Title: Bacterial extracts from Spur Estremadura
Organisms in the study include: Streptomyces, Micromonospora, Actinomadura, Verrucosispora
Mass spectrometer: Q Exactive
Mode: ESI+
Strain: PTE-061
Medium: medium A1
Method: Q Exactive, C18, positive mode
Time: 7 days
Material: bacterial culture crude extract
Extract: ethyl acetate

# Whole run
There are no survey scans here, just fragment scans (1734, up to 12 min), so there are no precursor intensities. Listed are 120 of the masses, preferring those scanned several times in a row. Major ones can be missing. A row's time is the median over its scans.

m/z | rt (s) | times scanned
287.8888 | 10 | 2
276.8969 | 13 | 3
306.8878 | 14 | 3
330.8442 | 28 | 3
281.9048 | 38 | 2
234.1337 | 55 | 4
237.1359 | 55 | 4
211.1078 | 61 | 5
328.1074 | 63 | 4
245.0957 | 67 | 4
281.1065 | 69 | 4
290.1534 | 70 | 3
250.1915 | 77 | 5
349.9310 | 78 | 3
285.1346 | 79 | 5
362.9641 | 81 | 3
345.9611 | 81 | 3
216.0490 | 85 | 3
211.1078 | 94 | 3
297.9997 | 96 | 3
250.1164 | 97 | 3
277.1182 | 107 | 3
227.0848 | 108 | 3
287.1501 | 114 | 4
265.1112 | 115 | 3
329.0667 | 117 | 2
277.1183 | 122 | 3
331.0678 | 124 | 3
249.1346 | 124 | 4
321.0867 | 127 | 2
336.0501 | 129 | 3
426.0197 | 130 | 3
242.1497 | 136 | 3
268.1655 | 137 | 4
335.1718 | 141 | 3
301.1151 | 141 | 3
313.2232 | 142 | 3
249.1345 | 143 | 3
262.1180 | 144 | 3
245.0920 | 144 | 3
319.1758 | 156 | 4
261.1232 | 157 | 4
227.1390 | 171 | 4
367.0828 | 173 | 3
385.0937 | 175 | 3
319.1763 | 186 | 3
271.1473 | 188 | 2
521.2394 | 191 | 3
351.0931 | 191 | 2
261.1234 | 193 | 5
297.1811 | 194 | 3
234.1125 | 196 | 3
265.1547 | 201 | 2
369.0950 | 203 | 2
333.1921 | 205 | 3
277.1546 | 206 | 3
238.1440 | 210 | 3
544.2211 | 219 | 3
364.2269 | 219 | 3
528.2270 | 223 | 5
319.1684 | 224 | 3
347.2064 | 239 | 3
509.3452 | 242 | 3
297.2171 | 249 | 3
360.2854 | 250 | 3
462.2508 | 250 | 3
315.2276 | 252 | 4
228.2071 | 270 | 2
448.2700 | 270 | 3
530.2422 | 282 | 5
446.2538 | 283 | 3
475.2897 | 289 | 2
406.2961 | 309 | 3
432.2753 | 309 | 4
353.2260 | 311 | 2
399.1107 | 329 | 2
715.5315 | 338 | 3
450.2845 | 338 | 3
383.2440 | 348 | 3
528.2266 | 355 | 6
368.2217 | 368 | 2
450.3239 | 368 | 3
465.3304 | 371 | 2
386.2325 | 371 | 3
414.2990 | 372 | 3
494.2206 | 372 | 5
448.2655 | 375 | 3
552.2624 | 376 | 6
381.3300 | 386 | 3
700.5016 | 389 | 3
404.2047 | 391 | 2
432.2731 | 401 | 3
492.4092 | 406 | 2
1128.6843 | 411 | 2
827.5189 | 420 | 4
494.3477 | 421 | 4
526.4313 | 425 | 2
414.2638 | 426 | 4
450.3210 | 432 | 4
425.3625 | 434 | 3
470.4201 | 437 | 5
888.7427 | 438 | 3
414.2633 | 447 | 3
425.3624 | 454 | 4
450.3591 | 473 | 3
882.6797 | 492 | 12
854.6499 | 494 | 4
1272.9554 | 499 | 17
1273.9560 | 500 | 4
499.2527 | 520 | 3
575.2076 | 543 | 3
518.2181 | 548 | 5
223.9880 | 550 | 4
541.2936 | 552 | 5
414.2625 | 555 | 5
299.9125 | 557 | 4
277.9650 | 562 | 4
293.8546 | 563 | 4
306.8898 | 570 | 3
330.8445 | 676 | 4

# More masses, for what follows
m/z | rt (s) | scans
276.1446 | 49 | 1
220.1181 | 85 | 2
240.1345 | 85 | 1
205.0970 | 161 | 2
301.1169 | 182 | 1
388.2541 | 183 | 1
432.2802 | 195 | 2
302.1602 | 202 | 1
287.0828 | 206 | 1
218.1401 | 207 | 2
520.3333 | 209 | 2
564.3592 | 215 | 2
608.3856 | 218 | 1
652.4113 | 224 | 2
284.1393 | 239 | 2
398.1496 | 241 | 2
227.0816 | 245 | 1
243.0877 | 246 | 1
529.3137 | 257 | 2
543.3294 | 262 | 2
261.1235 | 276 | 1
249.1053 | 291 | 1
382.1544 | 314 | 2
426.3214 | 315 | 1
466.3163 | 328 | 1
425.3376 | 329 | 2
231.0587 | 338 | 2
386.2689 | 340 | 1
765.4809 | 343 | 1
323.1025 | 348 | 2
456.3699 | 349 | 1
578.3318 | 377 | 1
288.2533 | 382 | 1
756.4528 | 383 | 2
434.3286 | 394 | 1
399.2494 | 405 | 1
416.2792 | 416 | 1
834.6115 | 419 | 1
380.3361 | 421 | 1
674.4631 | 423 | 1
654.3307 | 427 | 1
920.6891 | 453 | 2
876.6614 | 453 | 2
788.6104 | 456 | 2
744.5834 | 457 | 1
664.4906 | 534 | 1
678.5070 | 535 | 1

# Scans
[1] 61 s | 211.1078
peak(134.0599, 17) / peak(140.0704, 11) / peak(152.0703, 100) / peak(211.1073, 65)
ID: [M+H]+ of C10H14N2O3; best candidate, uncertain: CC(=O)NCc1c(CO)cnc(C)c1O. (p = 0.65). Likely class: Pyridines and derivatives.
Structure candidates for C10H14N2O3 [M+H]+, most likely first:
- 0.65 CC(=O)NCc1c(CO)cnc(C)c1O
- 0.04 CC(=O)NCc1c(C)cc(C)n(O)c1=O
- 0.04 CC(=O)OCc1cnc(C)c(O)c1CN
- 0.27 not listed
Annotated peaks:
- 134.0599 C8H8NO+
- 140.0704 C7H10NO2+
- 152.0703 C8H10NO2+
- 211.1073 C10H15N2O3+ precursor

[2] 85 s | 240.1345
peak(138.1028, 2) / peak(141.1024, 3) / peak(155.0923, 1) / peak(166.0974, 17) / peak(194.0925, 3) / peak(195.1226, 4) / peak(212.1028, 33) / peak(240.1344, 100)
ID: [M+H]+ of C11H17N3O3, probably emorfazone, CCOc1c(N2CCOCC2)cnn(C)c1=O. (p = 0.70).
Structure candidates for C11H17N3O3 [M+H]+, most likely first:
- 0.70 emorfazone, CCOc1c(N2CCOCC2)cnn(C)c1=O
- 0.30 not listed
Annotated peaks:
- 138.1028 C7H12N3+
- 141.1024 C7H13N2O+
- 166.0974 C8H12N3O+
- 194.0925 C9H12N3O2+
- 212.1028 C9H14N3O3+
- 240.1344 C11H18N3O3+ precursor

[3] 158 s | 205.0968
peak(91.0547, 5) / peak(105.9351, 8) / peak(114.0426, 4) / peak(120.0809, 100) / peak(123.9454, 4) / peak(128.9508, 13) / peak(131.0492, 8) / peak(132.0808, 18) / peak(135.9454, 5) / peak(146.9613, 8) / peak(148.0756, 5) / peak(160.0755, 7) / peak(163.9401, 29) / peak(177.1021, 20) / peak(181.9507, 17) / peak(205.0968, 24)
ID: [M+H]+ of C11H12N2O2; a weak lead is O=C1CNC(=O)C(Cc2ccccc2)N1 or something close to it. (p = 0.55).
Annotated peaks:
- 91.0547 C7H7+
- 120.0809 C8H10N+
- 131.0492 C9H7O+
- 132.0808 C9H10N+
- 148.0756 C9H10NO+
- 160.0755 C10H10NO+
- 177.1021 C10H13N2O+
- 205.0968 C11H13N2O2+ precursor

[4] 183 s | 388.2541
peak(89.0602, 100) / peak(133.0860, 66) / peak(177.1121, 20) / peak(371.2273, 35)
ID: Best structure, with high confidence: Octaethylene glycol, OCCOCCOCCOCCOCCOCCOCCOCCO (C16H34O9, [M+NH4]+). (p = 0.92).
Structure candidates for C16H34O9 [M+NH4]+, most likely first:
- 0.92 Octaethylene glycol, OCCOCCOCCOCCOCCOCCOCCOCCO
- 0.08 not listed
Annotated peaks:
- 89.0602 C4H9O2+
- 133.0860 C6H13O3+
- 177.1121 C8H17O4+
- 371.2273 C16H35O9+

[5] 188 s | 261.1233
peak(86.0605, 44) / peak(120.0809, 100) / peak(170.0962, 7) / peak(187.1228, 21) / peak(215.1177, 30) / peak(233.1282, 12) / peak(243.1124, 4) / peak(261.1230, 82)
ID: C14H16N2O3, [M+H]+: cyclo(-L-Phe-D-6-Hyp) or an isomer (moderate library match). O=C1C(Cc2ccccc2)NC(=O)C2(O)CCCN12.
Annotated peaks:
- 86.0605 C4H8NO+
- 120.0809 C8H10N+
- 170.0962 C12H12N+
- 187.1228 C12H15N2+
- 215.1177 C13H15N2O+
- 261.1230 C14H17N2O3+ precursor

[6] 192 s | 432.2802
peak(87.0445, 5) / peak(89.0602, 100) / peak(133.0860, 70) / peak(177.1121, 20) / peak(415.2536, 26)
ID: [M+NH4]+ of C18H38O10, probably Nonaethylene glycol, OCCOCCOCCOCCOCCOCCOCCOCCOCCO. (p = 0.88).
Structure candidates for C18H38O10 [M+NH4]+, most likely first:
- 0.88 Nonaethylene glycol, OCCOCCOCCOCCOCCOCCOCCOCCOCCO
- 0.12 not listed
Annotated peaks:
- 87.0445 C4H7O2+
- 89.0602 C4H9O2+
- 133.0860 C6H13O3+
- 177.1121 C8H17O4+
- 415.2536 C18H39O10+

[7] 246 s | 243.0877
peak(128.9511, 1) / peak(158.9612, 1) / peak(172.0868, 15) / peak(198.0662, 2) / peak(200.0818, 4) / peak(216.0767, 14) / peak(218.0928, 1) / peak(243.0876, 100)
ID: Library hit: lumichrome; C12H10N4O2; [M+H]+; Cc1cc2nc3nc(O)nc(O)c3nc2cc1C. Stereochemistry is not determined.
Annotated peaks:
- 172.0868 C10H10N3+
- 198.0662 C11H8N3O+
- 200.0818 C11H10N3O+
- 216.0767 C11H10N3O2+
- 243.0876 C12H11N4O2+ precursor

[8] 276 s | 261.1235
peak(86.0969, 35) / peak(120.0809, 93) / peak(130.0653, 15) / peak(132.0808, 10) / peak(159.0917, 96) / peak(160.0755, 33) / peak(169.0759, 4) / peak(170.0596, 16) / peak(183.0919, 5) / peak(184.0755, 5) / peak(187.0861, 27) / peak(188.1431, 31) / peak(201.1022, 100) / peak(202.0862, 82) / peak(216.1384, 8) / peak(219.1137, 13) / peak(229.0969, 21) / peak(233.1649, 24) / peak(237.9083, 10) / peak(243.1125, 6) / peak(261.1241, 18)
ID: [M+H]+ of C14H16N2O3; best candidate, uncertain: methyl (2S)-2-acetamido-3-(1H-indol-3-yl)propanoate, COC(=O)C(Cc1c[nH]c2ccccc12)NC(C)=O. (p = 0.63).
Structure candidates for C14H16N2O3 [M+H]+, most likely first:
- 0.63 methyl (2S)-2-acetamido-3-(1H-indol-3-yl)propanoate, COC(=O)C(Cc1c[nH]c2ccccc12)NC(C)=O
- 0.06 N-acetyl-N-[2-(5-hydroxy-1H-indol-3-yl)ethyl]acetamide, CC(=O)N(CCc1c[nH]c2ccc(O)cc12)C(C)=O
- 0.31 not listed
Annotated peaks:
- 86.0969 C5H12N+
- 120.0809 C8H10N+
- 130.0653 C9H8N+
- 132.0808 C9H10N+
- 159.0917 C10H11N2+
- 160.0755 C10H10NO+
- 169.0759 C11H9N2+
- 170.0596 C11H8NO+
- 183.0919 C12H11N2+
- 184.0755 C12H10NO+
- 187.0861 C11H11N2O+
- 201.1022 C12H13N2O+
- 202.0862 C12H12NO2+
- 219.1137 C12H15N2O2+
- 229.0969 C13H13N2O2+
- 243.1125 C14H15N2O2+
- 261.1241 C14H17N2O3+ precursor

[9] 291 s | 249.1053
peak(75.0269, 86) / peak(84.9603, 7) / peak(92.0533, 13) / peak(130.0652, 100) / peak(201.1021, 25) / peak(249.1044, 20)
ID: [M+H]+ of C13H16N2OS, probably 2-(1H-indol-3-yl)-N-(2-methylsulfanylethyl)acetamide, CSCCNC(=O)Cc1c[nH]c2ccccc12. (p = 0.76).
Structure candidates for C13H16N2OS [M+H]+, most likely first:
- 0.76 2-(1H-indol-3-yl)-N-(2-methylsulfanylethyl)acetamide, CSCCNC(=O)Cc1c[nH]c2ccccc12
- 0.24 not listed
Annotated peaks:
- 75.0269 C3H7S+
- 92.0533 C3H10NS+
- 130.0652 C9H8N+ indolylmethyl (quinolinium)
- 201.1021 C12H13N2O+
- 249.1044 C13H17N2OS+ precursor

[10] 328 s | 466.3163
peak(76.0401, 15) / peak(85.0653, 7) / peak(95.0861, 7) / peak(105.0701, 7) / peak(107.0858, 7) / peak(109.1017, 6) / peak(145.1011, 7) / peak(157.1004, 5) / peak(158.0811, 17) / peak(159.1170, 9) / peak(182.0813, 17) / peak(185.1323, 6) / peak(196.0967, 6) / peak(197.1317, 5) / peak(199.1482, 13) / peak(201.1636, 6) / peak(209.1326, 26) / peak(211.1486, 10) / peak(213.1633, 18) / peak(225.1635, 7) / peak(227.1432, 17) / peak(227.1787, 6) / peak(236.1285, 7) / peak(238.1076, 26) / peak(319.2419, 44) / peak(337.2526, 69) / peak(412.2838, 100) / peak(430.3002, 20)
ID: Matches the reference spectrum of glycocholic acid. Formula C26H43NO6, ion [M+H]+, structure C1CC(C(C)CCC(=O)NCC(=O)O)C2(C)C(O)CC3C(C(O)CC4CC(O)CCC43C)C12. Isomers are not excluded.
Annotated peaks:
- 76.0401 C2H6NO2+
- 85.0653 C5H9O+
- 95.0861 C7H11+
- 105.0701 C8H9+
- 107.0858 C8H11+
- 109.1017 C8H13+
- 145.1011 C11H13+
- 157.1004 C12H13+
- 158.0811 C7H12NO3+
- 159.1170 C12H15+
- 185.1323 C14H17+
- 197.1317 C15H17+
- 199.1482 C15H19+
- 201.1636 C15H21+
- 209.1326 C16H17+
- 211.1486 C16H19+
- 213.1633 C16H21+
- 225.1635 C17H21+
- 227.1432 C16H19O+
- 227.1787 C17H23+
- 319.2419 C24H31+
- 337.2526 C24H33O+
- 412.2838 C26H38NO3+

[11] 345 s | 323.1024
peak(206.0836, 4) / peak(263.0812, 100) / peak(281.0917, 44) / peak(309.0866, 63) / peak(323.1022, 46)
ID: [M+H]+ of C18H14N2O4; best candidate, uncertain: COC(=O)c1cc2c([nH]c3ccccc32)c(-c2ccc(CO)o2)n1. (p = 0.64).
Structure candidates for C18H14N2O4 [M+H]+, most likely first:
- 0.64 COC(=O)c1cc2c([nH]c3ccccc32)c(-c2ccc(CO)o2)n1
- 0.36 not listed
Annotated peaks:
- 263.0812 C16H11N2O2+
- 281.0917 C16H13N2O3+
- 309.0866 C17H13N2O4+
- 323.1022 C18H15N2O4+ precursor

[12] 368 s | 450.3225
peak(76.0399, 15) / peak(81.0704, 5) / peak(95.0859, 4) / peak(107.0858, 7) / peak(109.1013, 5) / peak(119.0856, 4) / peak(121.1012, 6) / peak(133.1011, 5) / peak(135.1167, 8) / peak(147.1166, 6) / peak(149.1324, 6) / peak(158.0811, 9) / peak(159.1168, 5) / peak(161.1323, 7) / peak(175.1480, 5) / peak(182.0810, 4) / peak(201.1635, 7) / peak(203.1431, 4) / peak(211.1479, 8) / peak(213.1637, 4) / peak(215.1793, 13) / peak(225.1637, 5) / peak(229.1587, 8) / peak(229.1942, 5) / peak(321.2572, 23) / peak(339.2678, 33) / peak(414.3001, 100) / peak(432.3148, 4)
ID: Glycoursodeoxycholic acid, CC(CCC(=O)NCC(=O)O)C1CCC2C3C(O)CC4CC(O)CCC4(C)C3CCC12C or a close isomer (C26H43NO5, [M+H]+). (p = 0.98).
Annotated peaks:
- 76.0399 C2H6NO2+
- 81.0704 C6H9+
- 95.0859 C7H11+
- 107.0858 C8H11+
- 109.1013 C8H13+
- 119.0856 C9H11+
- 121.1012 C9H13+
- 133.1011 C10H13+
- 135.1167 C10H15+
- 147.1166 C11H15+
- 149.1324 C11H17+
- 158.0811 C7H12NO3+
- 159.1168 C12H15+
- 161.1323 C12H17+
- 175.1480 C13H19+
- 182.0810 C9H12NO3+
- 201.1635 C15H21+
- 203.1431 C14H19O+
- 211.1479 C16H19+
- 213.1637 C16H21+
- 215.1793 C16H23+
- 225.1637 C17H21+
- 229.1587 C16H21O+
- 321.2572 C24H33+
- 339.2678 C24H35O+
- 414.3001 C26H40NO3+

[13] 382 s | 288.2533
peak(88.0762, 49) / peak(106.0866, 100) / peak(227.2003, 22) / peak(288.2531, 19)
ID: Lauryl diethanolamide, CCCCCCCCCCCC(=O)N(CCO)CCO or a close isomer (C16H33NO3, [M+H]+). (p = 0.99). Likely class: Fatty Acyls.
Structure candidates for C16H33NO3 [M+H]+, most likely first:
- 0.16 Lauryl diethanolamide, CCCCCCCCCCCC(=O)N(CCO)CCO
- 0.84 not listed
Annotated peaks:
- 88.0762 C4H10NO+
- 106.0866 C4H12NO2+
- 227.2003 C14H27O2+
- 288.2531 C16H34NO3+ precursor

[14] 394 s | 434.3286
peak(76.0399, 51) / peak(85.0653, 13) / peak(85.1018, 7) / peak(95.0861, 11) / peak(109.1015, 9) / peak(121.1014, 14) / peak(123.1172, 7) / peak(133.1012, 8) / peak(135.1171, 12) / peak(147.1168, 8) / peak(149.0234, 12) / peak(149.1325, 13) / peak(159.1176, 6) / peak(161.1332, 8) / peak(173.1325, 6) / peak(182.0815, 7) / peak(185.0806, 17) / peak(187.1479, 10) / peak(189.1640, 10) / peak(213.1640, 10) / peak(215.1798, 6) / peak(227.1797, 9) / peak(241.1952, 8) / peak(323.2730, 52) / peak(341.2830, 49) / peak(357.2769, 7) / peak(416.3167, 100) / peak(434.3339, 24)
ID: Glycolithocholic acid, C26H43NO4, [M+H]+, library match (level 2). SMILES CC(CCC(=O)NCC(=O)O)C1CCC2C3CCC4CC(O)CCC4(C)C3CCC12C.
Annotated peaks:
- 76.0399 C2H6NO2+
- 85.0653 C5H9O+
- 95.0861 C7H11+
- 109.1015 C8H13+
- 121.1014 C9H13+
- 123.1172 C9H15+
- 133.1012 C10H13+
- 135.1171 C10H15+
- 147.1168 C11H15+
- 149.1325 C11H17+
- 159.1176 C12H15+
- 161.1332 C12H17+
- 173.1325 C13H17+
- 187.1479 C14H19+
- 189.1640 C14H21+
- 213.1640 C16H21+
- 215.1798 C16H23+
- 227.1797 C17H23+
- 241.1952 C18H25+
- 323.2730 C24H35+
- 341.2830 C24H37O+
- 416.3167 C26H42NO3+

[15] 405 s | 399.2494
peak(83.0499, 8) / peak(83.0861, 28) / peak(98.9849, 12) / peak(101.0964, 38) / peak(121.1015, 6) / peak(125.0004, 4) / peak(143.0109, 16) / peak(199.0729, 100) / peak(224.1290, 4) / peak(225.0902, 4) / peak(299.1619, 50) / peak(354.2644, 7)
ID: Level 2: Tri(butoxyethyl)phosphate | C18H39O7P | [M+H]+ | CCCCOCCOP(=O)(OCCOCCCC)OCCOCCCC Stereochemistry is not determined.
Annotated peaks:
- 83.0861 C6H11+
- 98.9849 H4O4P+
- 101.0964 C6H13O+
- 125.0004 C2H6O4P+
- 143.0109 C2H8O5P+
- 199.0729 C6H16O5P+
- 299.1619 C12H28O6P+

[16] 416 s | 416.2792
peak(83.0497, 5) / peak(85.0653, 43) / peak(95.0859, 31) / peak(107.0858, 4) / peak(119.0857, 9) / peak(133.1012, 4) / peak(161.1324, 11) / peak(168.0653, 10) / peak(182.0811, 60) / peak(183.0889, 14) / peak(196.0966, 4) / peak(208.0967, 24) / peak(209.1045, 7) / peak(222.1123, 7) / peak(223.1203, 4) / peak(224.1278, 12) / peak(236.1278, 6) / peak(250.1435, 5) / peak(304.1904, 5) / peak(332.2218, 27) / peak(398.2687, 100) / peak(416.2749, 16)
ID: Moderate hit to Piericidin-A1-CD, CC=C(C)C(O)C(C)C=C(C)C=CCC(C)=CCc1[nH]c(OC)c(OC)c(=O)c1C; C25H37NO4 as [M+H]+. The formula is firmer than the structure.
Annotated peaks:
- 107.0858 C8H11+
- 119.0857 C9H11+
- 133.1012 C10H13+
- 161.1324 C12H17+
- 168.0653 C8H10NO3+
- 182.0811 C9H12NO3+
- 196.0966 C10H14NO3+
- 208.0967 C11H14NO3+
- 222.1123 C12H16NO3+
- 224.1278 C12H18NO3+
- 236.1278 C13H18NO3+
- 250.1435 C14H20NO3+
- 304.1904 C18H26NO3+
- 332.2218 C20H30NO3+
- 398.2687 C25H36NO3+
- 416.2749 C25H38NO4+ precursor

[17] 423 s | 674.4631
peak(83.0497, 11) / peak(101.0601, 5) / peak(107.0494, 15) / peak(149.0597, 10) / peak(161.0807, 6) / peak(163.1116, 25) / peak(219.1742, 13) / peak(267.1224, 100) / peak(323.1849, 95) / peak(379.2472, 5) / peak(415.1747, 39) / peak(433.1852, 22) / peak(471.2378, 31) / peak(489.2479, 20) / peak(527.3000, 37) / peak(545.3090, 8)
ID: [M+NH4]+ of C39H60O8, probably CC(C)(C)c1cc(CCC(=O)OCC(CO)(CO)COC(=O)CCc2cc(C(C)(C)C)c(O)c(C(C)(C)C)c2)cc(C(C)(C)C)c1O. (p = 0.77). Likely class: Benzene and substituted derivatives.
Structure candidates for C39H60O8 [M+NH4]+, most likely first:
- 0.77 CC(C)(C)c1cc(CCC(=O)OCC(CO)(CO)COC(=O)CCc2cc(C(C)(C)C)c(O)c(C(C)(C)C)c2)cc(C(C)(C)C)c1O
- 0.23 not listed
Annotated peaks:
- 83.0497 C5H7O+
- 101.0601 C5H9O2+
- 107.0494 C7H7O+ hydroxybenzyl
- 149.0597 C9H9O2+
- 161.0807 C7H13O4+
- 163.1116 C11H15O+
- 219.1742 C15H23O+
- 267.1224 C14H19O5+
- 323.1849 C18H27O5+
- 379.2472 C22H35O5+
- 433.1852 C23H29O8+
- 489.2479 C27H37O8+
- 545.3090 C31H45O8+

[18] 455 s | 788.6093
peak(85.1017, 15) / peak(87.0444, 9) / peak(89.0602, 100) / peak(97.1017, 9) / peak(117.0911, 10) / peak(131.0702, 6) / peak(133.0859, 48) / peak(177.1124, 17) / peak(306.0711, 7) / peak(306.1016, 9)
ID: [M+NH4]+ of C40H82O13; a weak lead is CCCCCCCCCCCCCCCCOCCOCCOCCOCCOCCOCCOCCOCCOCCOCCOCCOCCO or something close to it. (p = 0.52).
Structure candidates for C40H82O13 [M+NH4]+, most likely first:
- 0.38 CCCCCCCCCCCCCCCCOCCOCCOCCOCCOCCOCCOCCOCCOCCOCCOCCOCCO
- 0.05 CCCCCCCCC(CCCCCC)COCCOCCOCCOCCOCCOCCOCCOCCOCCOCCOCCOCCO
- 0.04 CCCCCCCCCCCCC(CC)COCCOCCOCCOCCOCCOCCOCCOCCOCCOCCOCCOCCO
- 0.53 not listed
Annotated peaks:
- 85.1017 C6H13+
- 87.0444 C4H7O2+
- 89.0602 C4H9O2+
- 97.1017 C7H13+
- 117.0911 C6H13O2+
- 131.0702 C6H11O3+
- 133.0859 C6H13O3+
- 177.1124 C8H17O4+

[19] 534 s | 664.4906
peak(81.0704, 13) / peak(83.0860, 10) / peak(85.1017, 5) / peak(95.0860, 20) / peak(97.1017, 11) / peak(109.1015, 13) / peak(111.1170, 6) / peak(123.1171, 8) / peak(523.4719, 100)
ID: [M+H]+ of PE 30:0, C35H70NO8P (rule-based lipid annotation).
Annotated peaks:
- 81.0704 C6H9+
- 83.0860 C6H11+
- 85.1017 C6H13+
- 95.0860 C7H11+
- 97.1017 C7H13+
- 109.1015 C8H13+
- 111.1170 C8H15+
- 123.1171 C9H15+
- 523.4719 C33H63O4+

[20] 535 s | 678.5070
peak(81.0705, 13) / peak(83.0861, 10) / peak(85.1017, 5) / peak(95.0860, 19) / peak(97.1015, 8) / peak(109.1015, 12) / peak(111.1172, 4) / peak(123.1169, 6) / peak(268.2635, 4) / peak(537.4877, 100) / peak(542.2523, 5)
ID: Lipid: PE 31:0 (C36H72NO8P, [M+H]+).
Annotated peaks:
- 81.0705 C6H9+
- 83.0861 C6H11+
- 85.1017 C6H13+
- 95.0860 C7H11+
- 97.1015 C7H13+
- 109.1015 C8H13+
- 111.1172 C8H15+
- 123.1169 C9H15+
- 268.2635 C17H34NO+
- 537.4877 C34H65O4+

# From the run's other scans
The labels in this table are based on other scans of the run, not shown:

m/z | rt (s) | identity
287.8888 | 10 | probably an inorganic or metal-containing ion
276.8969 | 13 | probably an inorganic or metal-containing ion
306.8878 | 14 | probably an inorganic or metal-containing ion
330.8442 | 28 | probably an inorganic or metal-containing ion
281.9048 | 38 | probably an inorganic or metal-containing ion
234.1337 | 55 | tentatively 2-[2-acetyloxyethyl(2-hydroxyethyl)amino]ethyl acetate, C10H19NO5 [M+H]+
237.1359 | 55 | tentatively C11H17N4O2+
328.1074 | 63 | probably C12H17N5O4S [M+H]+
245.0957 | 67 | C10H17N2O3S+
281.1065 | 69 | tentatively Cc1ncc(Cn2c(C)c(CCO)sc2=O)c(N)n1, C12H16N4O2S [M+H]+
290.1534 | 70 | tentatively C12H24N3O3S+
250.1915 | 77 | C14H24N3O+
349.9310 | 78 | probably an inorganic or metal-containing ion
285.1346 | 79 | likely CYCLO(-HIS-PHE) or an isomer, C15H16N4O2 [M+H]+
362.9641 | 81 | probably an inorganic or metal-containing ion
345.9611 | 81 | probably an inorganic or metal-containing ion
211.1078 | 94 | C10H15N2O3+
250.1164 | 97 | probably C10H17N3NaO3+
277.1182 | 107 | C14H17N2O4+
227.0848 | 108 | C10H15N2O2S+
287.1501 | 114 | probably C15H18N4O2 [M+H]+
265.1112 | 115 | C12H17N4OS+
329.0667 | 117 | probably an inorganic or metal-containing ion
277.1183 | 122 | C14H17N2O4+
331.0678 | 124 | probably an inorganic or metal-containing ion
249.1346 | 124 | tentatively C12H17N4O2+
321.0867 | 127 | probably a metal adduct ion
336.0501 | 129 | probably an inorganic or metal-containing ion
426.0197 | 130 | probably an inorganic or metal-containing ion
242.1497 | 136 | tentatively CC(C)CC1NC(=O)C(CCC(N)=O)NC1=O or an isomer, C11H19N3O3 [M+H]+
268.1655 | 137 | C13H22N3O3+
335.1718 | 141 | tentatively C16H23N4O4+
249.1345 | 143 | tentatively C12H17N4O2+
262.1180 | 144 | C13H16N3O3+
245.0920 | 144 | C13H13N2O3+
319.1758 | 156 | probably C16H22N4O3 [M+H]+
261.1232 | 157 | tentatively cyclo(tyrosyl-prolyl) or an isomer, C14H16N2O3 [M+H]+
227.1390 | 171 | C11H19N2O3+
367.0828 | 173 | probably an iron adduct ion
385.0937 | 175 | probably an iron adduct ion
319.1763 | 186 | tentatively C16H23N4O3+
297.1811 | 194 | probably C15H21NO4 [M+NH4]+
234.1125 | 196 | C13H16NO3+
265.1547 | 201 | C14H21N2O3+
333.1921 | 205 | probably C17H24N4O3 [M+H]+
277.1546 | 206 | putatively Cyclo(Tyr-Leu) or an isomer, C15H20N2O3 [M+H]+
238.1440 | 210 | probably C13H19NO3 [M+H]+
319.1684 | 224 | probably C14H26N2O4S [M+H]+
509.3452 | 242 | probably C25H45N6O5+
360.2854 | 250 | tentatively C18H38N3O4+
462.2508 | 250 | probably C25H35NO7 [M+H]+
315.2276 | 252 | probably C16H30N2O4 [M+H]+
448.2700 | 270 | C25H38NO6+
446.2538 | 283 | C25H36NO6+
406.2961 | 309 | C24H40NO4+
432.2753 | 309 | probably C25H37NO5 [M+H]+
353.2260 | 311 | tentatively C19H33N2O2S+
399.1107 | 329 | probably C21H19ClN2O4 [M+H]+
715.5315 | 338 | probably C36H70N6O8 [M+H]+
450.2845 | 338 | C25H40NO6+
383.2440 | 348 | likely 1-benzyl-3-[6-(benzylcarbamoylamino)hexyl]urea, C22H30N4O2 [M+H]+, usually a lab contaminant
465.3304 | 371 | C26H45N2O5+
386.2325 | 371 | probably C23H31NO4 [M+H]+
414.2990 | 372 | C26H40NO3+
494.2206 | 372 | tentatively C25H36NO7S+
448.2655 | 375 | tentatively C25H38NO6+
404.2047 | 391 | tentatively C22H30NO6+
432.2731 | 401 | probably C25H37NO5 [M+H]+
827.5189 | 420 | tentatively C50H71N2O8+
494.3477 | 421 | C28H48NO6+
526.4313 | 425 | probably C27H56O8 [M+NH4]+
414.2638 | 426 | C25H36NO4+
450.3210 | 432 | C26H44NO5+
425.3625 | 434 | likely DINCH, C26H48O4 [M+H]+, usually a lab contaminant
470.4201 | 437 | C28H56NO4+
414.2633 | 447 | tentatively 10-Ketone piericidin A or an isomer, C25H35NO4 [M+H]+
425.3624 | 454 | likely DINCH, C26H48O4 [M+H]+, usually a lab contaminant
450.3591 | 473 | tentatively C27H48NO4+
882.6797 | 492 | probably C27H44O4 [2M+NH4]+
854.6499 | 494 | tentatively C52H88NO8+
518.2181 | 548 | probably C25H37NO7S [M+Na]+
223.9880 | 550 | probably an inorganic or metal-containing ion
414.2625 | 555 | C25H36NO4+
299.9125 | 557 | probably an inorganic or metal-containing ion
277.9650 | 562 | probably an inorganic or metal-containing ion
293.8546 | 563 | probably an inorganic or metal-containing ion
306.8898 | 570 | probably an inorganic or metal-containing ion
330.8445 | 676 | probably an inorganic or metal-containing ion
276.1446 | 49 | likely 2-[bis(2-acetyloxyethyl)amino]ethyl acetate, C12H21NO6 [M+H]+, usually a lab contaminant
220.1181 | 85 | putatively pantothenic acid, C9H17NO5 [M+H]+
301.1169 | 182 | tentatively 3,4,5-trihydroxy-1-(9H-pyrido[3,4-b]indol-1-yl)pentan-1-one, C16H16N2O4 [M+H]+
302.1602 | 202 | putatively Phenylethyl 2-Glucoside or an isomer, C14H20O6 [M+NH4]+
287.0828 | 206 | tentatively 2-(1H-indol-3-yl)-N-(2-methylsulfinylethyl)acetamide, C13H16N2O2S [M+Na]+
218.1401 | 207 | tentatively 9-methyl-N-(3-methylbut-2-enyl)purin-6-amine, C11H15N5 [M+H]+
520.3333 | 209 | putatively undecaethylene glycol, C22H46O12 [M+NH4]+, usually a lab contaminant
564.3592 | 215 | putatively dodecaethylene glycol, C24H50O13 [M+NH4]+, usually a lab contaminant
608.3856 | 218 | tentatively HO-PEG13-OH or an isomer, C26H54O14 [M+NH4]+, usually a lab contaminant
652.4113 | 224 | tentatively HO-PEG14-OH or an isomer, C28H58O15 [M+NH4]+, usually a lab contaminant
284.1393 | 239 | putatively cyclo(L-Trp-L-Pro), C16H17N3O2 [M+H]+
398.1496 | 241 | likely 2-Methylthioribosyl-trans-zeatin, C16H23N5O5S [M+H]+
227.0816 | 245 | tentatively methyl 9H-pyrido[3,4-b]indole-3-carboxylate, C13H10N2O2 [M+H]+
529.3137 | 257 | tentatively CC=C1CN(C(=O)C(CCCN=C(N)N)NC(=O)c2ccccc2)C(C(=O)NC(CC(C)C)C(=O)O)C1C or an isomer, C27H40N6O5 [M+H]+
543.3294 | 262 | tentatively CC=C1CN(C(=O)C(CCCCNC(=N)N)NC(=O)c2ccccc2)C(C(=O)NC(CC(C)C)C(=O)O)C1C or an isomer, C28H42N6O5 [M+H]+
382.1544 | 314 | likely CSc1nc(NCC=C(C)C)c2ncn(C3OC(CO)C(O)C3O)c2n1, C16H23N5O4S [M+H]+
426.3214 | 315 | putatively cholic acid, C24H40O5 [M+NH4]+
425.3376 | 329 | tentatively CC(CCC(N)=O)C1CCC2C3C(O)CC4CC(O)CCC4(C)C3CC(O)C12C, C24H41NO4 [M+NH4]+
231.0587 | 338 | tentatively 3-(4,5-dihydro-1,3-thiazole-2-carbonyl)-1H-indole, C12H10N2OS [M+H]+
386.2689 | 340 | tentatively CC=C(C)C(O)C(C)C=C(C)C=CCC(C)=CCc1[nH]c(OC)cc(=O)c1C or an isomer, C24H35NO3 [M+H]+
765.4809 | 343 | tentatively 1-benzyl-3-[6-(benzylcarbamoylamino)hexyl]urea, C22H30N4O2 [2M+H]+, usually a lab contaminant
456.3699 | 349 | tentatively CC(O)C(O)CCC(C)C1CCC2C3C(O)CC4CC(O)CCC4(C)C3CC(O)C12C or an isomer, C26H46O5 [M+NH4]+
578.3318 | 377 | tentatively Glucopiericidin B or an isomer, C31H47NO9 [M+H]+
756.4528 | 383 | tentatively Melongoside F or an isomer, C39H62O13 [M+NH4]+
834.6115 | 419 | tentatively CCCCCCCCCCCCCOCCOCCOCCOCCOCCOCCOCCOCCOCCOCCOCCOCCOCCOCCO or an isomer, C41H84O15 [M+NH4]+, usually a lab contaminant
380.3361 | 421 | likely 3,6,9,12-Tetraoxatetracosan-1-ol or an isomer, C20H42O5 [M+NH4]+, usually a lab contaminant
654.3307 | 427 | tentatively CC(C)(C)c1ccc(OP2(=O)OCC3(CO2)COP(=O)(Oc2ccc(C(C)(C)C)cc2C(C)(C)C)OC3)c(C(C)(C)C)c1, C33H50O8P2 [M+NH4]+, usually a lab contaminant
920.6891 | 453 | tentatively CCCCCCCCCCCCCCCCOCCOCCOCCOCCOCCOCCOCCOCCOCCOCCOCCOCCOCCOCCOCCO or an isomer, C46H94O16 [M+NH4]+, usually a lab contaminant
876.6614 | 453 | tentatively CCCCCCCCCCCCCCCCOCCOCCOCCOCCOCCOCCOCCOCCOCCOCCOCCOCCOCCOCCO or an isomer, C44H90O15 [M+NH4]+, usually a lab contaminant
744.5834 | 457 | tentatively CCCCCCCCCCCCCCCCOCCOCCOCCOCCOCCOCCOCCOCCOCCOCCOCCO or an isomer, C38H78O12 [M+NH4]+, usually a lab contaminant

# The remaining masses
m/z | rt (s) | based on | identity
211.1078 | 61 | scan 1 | tentatively CC(=O)NCc1c(CO)cnc(C)c1O, C10H14N2O3 [M+H]+
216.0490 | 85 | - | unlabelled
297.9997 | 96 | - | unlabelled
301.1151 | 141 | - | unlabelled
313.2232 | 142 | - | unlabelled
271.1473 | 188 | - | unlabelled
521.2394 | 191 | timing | probably [2M+H]+ of the molecule that gives 261.1234 (tentatively cyclo(-L-Phe-D-6-Hyp) or an isomer)
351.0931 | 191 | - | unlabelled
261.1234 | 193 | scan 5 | tentatively cyclo(-L-Phe-D-6-Hyp) or an isomer, C14H16N2O3 [M+H]+
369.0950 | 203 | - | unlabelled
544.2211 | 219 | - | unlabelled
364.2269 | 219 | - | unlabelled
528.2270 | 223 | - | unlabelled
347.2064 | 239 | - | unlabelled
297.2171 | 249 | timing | probably [M+H-H2O]+ of the molecule that gives 315.2276 (C16H30N2O4)
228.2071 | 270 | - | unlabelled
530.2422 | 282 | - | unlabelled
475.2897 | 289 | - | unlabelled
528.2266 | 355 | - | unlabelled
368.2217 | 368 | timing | probably [M+H-H2O]+ of the molecule that gives 386.2325 (C23H31NO4)
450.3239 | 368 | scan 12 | Glycoursodeoxycholic acid or an isomer, C26H43NO5 [M+H]+
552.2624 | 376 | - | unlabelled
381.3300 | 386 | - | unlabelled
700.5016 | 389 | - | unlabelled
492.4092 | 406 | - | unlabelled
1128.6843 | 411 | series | probably an ethoxylated polymer, in a series with steps of C2H4O
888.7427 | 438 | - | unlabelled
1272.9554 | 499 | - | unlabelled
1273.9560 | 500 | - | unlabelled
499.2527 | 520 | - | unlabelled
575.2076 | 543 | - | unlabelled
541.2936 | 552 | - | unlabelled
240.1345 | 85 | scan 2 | likely emorfazone, C11H17N3O3 [M+H]+
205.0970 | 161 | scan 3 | tentatively O=C1CNC(=O)C(Cc2ccccc2)N1 or an isomer, C11H12N2O2 [M+H]+
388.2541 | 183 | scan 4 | Octaethylene glycol, C16H34O9 [M+NH4]+, usually a lab contaminant
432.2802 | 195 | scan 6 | likely Nonaethylene glycol, C18H38O10 [M+NH4]+, usually a lab contaminant
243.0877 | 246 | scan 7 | putatively lumichrome, C12H10N4O2 [M+H]+
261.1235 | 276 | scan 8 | tentatively methyl (2S)-2-acetamido-3-(1H-indol-3-yl)propanoate, C14H16N2O3 [M+H]+
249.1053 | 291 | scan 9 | likely 2-(1H-indol-3-yl)-N-(2-methylsulfanylethyl)acetamide, C13H16N2OS [M+H]+
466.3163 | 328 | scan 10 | putatively glycocholic acid, C26H43NO6 [M+H]+
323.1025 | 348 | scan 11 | tentatively COC(=O)c1cc2c([nH]c3ccccc32)c(-c2ccc(CO)o2)n1, C18H14N2O4 [M+H]+
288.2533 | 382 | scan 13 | Lauryl diethanolamide or an isomer, C16H33NO3 [M+H]+, usually a lab contaminant
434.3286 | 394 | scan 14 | putatively Glycolithocholic acid, C26H43NO4 [M+H]+
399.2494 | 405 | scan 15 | putatively Tri(butoxyethyl)phosphate, C18H39O7P [M+H]+, usually a lab contaminant
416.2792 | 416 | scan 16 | tentatively Piericidin-A1-CD or an isomer, C25H37NO4 [M+H]+
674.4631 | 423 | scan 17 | likely CC(C)(C)c1cc(CCC(=O)OCC(CO)(CO)COC(=O)CCc2cc(C(C)(C)C)c(O)c(C(C)(C)C)c2)cc(C(C)(C)C)c1O, C39H60O8 [M+NH4]+, usually a lab contaminant
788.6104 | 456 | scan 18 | tentatively CCCCCCCCCCCCCCCCOCCOCCOCCOCCOCCOCCOCCOCCOCCOCCOCCOCCO or an isomer, C40H82O13 [M+NH4]+, usually a lab contaminant
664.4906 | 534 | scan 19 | PE 30:0, C35H70NO8P [M+H]+
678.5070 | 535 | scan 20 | PE 31:0, C36H72NO8P [M+H]+

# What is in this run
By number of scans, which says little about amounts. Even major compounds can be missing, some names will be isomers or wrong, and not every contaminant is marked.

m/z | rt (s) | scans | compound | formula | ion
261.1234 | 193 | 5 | tentatively cyclo(-L-Phe-D-6-Hyp) or an isomer | C14H16N2O3 | [M+H]+
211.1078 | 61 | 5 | tentatively CC(=O)NCc1c(CO)cnc(C)c1O | C10H14N2O3 | [M+H]+
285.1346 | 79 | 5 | likely CYCLO(-HIS-PHE) or an isomer | C15H16N4O2 | [M+H]+
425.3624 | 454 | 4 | likely DINCH, usually a lab contaminant | C26H48O4 | [M+H]+
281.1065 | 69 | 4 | tentatively Cc1ncc(Cn2c(C)c(CCO)sc2=O)c(N)n1 | C12H16N4O2S | [M+H]+
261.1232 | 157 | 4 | tentatively cyclo(tyrosyl-prolyl) or an isomer | C14H16N2O3 | [M+H]+
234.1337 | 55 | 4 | tentatively 2-[2-acetyloxyethyl(2-hydroxyethyl)amino]ethyl acetate | C10H19NO5 | [M+H]+
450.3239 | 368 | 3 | Glycoursodeoxycholic acid or an isomer | C26H43NO5 | [M+H]+
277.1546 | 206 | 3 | putatively Cyclo(Tyr-Leu) or an isomer | C15H20N2O3 | [M+H]+
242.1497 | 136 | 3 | tentatively CC(C)CC1NC(=O)C(CCC(N)=O)NC1=O or an isomer | C11H19N3O3 | [M+H]+
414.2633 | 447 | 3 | tentatively 10-Ketone piericidin A or an isomer | C25H35NO4 | [M+H]+
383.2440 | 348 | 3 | likely 1-benzyl-3-[6-(benzylcarbamoylamino)hexyl]urea, usually a lab contaminant | C22H30N4O2 | [M+H]+
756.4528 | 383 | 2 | tentatively Melongoside F or an isomer | C39H62O13 | [M+NH4]+
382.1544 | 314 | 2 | likely CSc1nc(NCC=C(C)C)c2ncn(C3OC(CO)C(O)C3O)c2n1 | C16H23N5O4S | [M+H]+
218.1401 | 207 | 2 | tentatively 9-methyl-N-(3-methylbut-2-enyl)purin-6-amine | C11H15N5 | [M+H]+
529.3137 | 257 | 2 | tentatively CC=C1CN(C(=O)C(CCCN=C(N)N)NC(=O)c2ccccc2)C(C(=O)NC(CC(C)C)C(=O)O)C1C or an isomer | C27H40N6O5 | [M+H]+
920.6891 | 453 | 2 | tentatively CCCCCCCCCCCCCCCCOCCOCCOCCOCCOCCOCCOCCOCCOCCOCCOCCOCCOCCOCCOCCO or an isomer, usually a lab contaminant | C46H94O16 | [M+NH4]+
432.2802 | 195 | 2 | likely Nonaethylene glycol, usually a lab contaminant | C18H38O10 | [M+NH4]+
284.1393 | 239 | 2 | putatively cyclo(L-Trp-L-Pro) | C16H17N3O2 | [M+H]+
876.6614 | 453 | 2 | tentatively CCCCCCCCCCCCCCCCOCCOCCOCCOCCOCCOCCOCCOCCOCCOCCOCCOCCOCCOCCO or an isomer, usually a lab contaminant | C44H90O15 | [M+NH4]+
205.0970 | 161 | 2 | tentatively O=C1CNC(=O)C(Cc2ccccc2)N1 or an isomer | C11H12N2O2 | [M+H]+
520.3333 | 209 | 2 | putatively undecaethylene glycol, usually a lab contaminant | C22H46O12 | [M+NH4]+
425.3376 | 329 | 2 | tentatively CC(CCC(N)=O)C1CCC2C3C(O)CC4CC(O)CCC4(C)C3CC(O)C12C | C24H41NO4 | [M+NH4]+
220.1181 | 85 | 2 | putatively pantothenic acid | C9H17NO5 | [M+H]+
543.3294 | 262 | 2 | tentatively CC=C1CN(C(=O)C(CCCCNC(=N)N)NC(=O)c2ccccc2)C(C(=O)NC(CC(C)C)C(=O)O)C1C or an isomer | C28H42N6O5 | [M+H]+
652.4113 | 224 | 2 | tentatively HO-PEG14-OH or an isomer, usually a lab contaminant | C28H58O15 | [M+NH4]+
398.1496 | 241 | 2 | likely 2-Methylthioribosyl-trans-zeatin | C16H23N5O5S | [M+H]+
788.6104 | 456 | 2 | tentatively CCCCCCCCCCCCCCCCOCCOCCOCCOCCOCCOCCOCCOCCOCCOCCOCCOCCO or an isomer, usually a lab contaminant | C40H82O13 | [M+NH4]+
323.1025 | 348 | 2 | tentatively COC(=O)c1cc2c([nH]c3ccccc32)c(-c2ccc(CO)o2)n1 | C18H14N2O4 | [M+H]+
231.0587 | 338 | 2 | tentatively 3-(4,5-dihydro-1,3-thiazole-2-carbonyl)-1H-indole | C12H10N2OS | [M+H]+
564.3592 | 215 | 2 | putatively dodecaethylene glycol, usually a lab contaminant | C24H50O13 | [M+NH4]+
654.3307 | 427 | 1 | tentatively CC(C)(C)c1ccc(OP2(=O)OCC3(CO2)COP(=O)(Oc2ccc(C(C)(C)C)cc2C(C)(C)C)OC3)c(C(C)(C)C)c1, usually a lab contaminant | C33H50O8P2 | [M+NH4]+
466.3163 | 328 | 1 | putatively glycocholic acid | C26H43NO6 | [M+H]+
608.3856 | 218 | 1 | tentatively HO-PEG13-OH or an isomer, usually a lab contaminant | C26H54O14 | [M+NH4]+
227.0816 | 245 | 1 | tentatively methyl 9H-pyrido[3,4-b]indole-3-carboxylate | C13H10N2O2 | [M+H]+
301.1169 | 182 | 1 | tentatively 3,4,5-trihydroxy-1-(9H-pyrido[3,4-b]indol-1-yl)pentan-1-one | C16H16N2O4 | [M+H]+
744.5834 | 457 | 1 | tentatively CCCCCCCCCCCCCCCCOCCOCCOCCOCCOCCOCCOCCOCCOCCOCCOCCO or an isomer, usually a lab contaminant | C38H78O12 | [M+NH4]+
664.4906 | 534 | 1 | PE 30:0 | C35H70NO8P | [M+H]+
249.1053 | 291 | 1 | likely 2-(1H-indol-3-yl)-N-(2-methylsulfanylethyl)acetamide | C13H16N2OS | [M+H]+
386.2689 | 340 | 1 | tentatively CC=C(C)C(O)C(C)C=C(C)C=CCC(C)=CCc1[nH]c(OC)cc(=O)c1C or an isomer | C24H35NO3 | [M+H]+
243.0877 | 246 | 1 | putatively lumichrome | C12H10N4O2 | [M+H]+
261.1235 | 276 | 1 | tentatively methyl (2S)-2-acetamido-3-(1H-indol-3-yl)propanoate | C14H16N2O3 | [M+H]+
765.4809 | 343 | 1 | tentatively 1-benzyl-3-[6-(benzylcarbamoylamino)hexyl]urea, usually a lab contaminant | C22H30N4O2 | [2M+H]+
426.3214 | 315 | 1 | putatively cholic acid | C24H40O5 | [M+NH4]+
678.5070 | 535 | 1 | PE 31:0 | C36H72NO8P | [M+H]+
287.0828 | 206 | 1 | tentatively 2-(1H-indol-3-yl)-N-(2-methylsulfinylethyl)acetamide | C13H16N2O2S | [M+Na]+
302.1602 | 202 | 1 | putatively Phenylethyl 2-Glucoside or an isomer | C14H20O6 | [M+NH4]+
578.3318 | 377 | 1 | tentatively Glucopiericidin B or an isomer | C31H47NO9 | [M+H]+
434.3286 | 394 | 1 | putatively Glycolithocholic acid | C26H43NO4 | [M+H]+
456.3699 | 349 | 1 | tentatively CC(O)C(O)CCC(C)C1CCC2C3C(O)CC4CC(O)CCC4(C)C3CC(O)C12C or an isomer | C26H46O5 | [M+NH4]+
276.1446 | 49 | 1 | likely 2-[bis(2-acetyloxyethyl)amino]ethyl acetate, usually a lab contaminant | C12H21NO6 | [M+H]+
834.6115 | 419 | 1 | tentatively CCCCCCCCCCCCCOCCOCCOCCOCCOCCOCCOCCOCCOCCOCCOCCOCCOCCOCCO or an isomer, usually a lab contaminant | C41H84O15 | [M+NH4]+
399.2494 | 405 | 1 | putatively Tri(butoxyethyl)phosphate, usually a lab contaminant | C18H39O7P | [M+H]+
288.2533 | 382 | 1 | Lauryl diethanolamide or an isomer, usually a lab contaminant | C16H33NO3 | [M+H]+
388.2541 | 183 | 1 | Octaethylene glycol, usually a lab contaminant | C16H34O9 | [M+NH4]+
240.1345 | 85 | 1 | likely emorfazone | C11H17N3O3 | [M+H]+
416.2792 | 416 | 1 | tentatively Piericidin-A1-CD or an isomer | C25H37NO4 | [M+H]+
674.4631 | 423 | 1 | likely CC(C)(C)c1cc(CCC(=O)OCC(CO)(CO)COC(=O)CCc2cc(C(C)(C)C)c(O)c(C(C)(C)C)c2)cc(C(C)(C)C)c1O, usually a lab contaminant | C39H60O8 | [M+NH4]+
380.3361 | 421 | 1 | likely 3,6,9,12-Tetraoxatetracosan-1-ol or an isomer, usually a lab contaminant | C20H42O5 | [M+NH4]+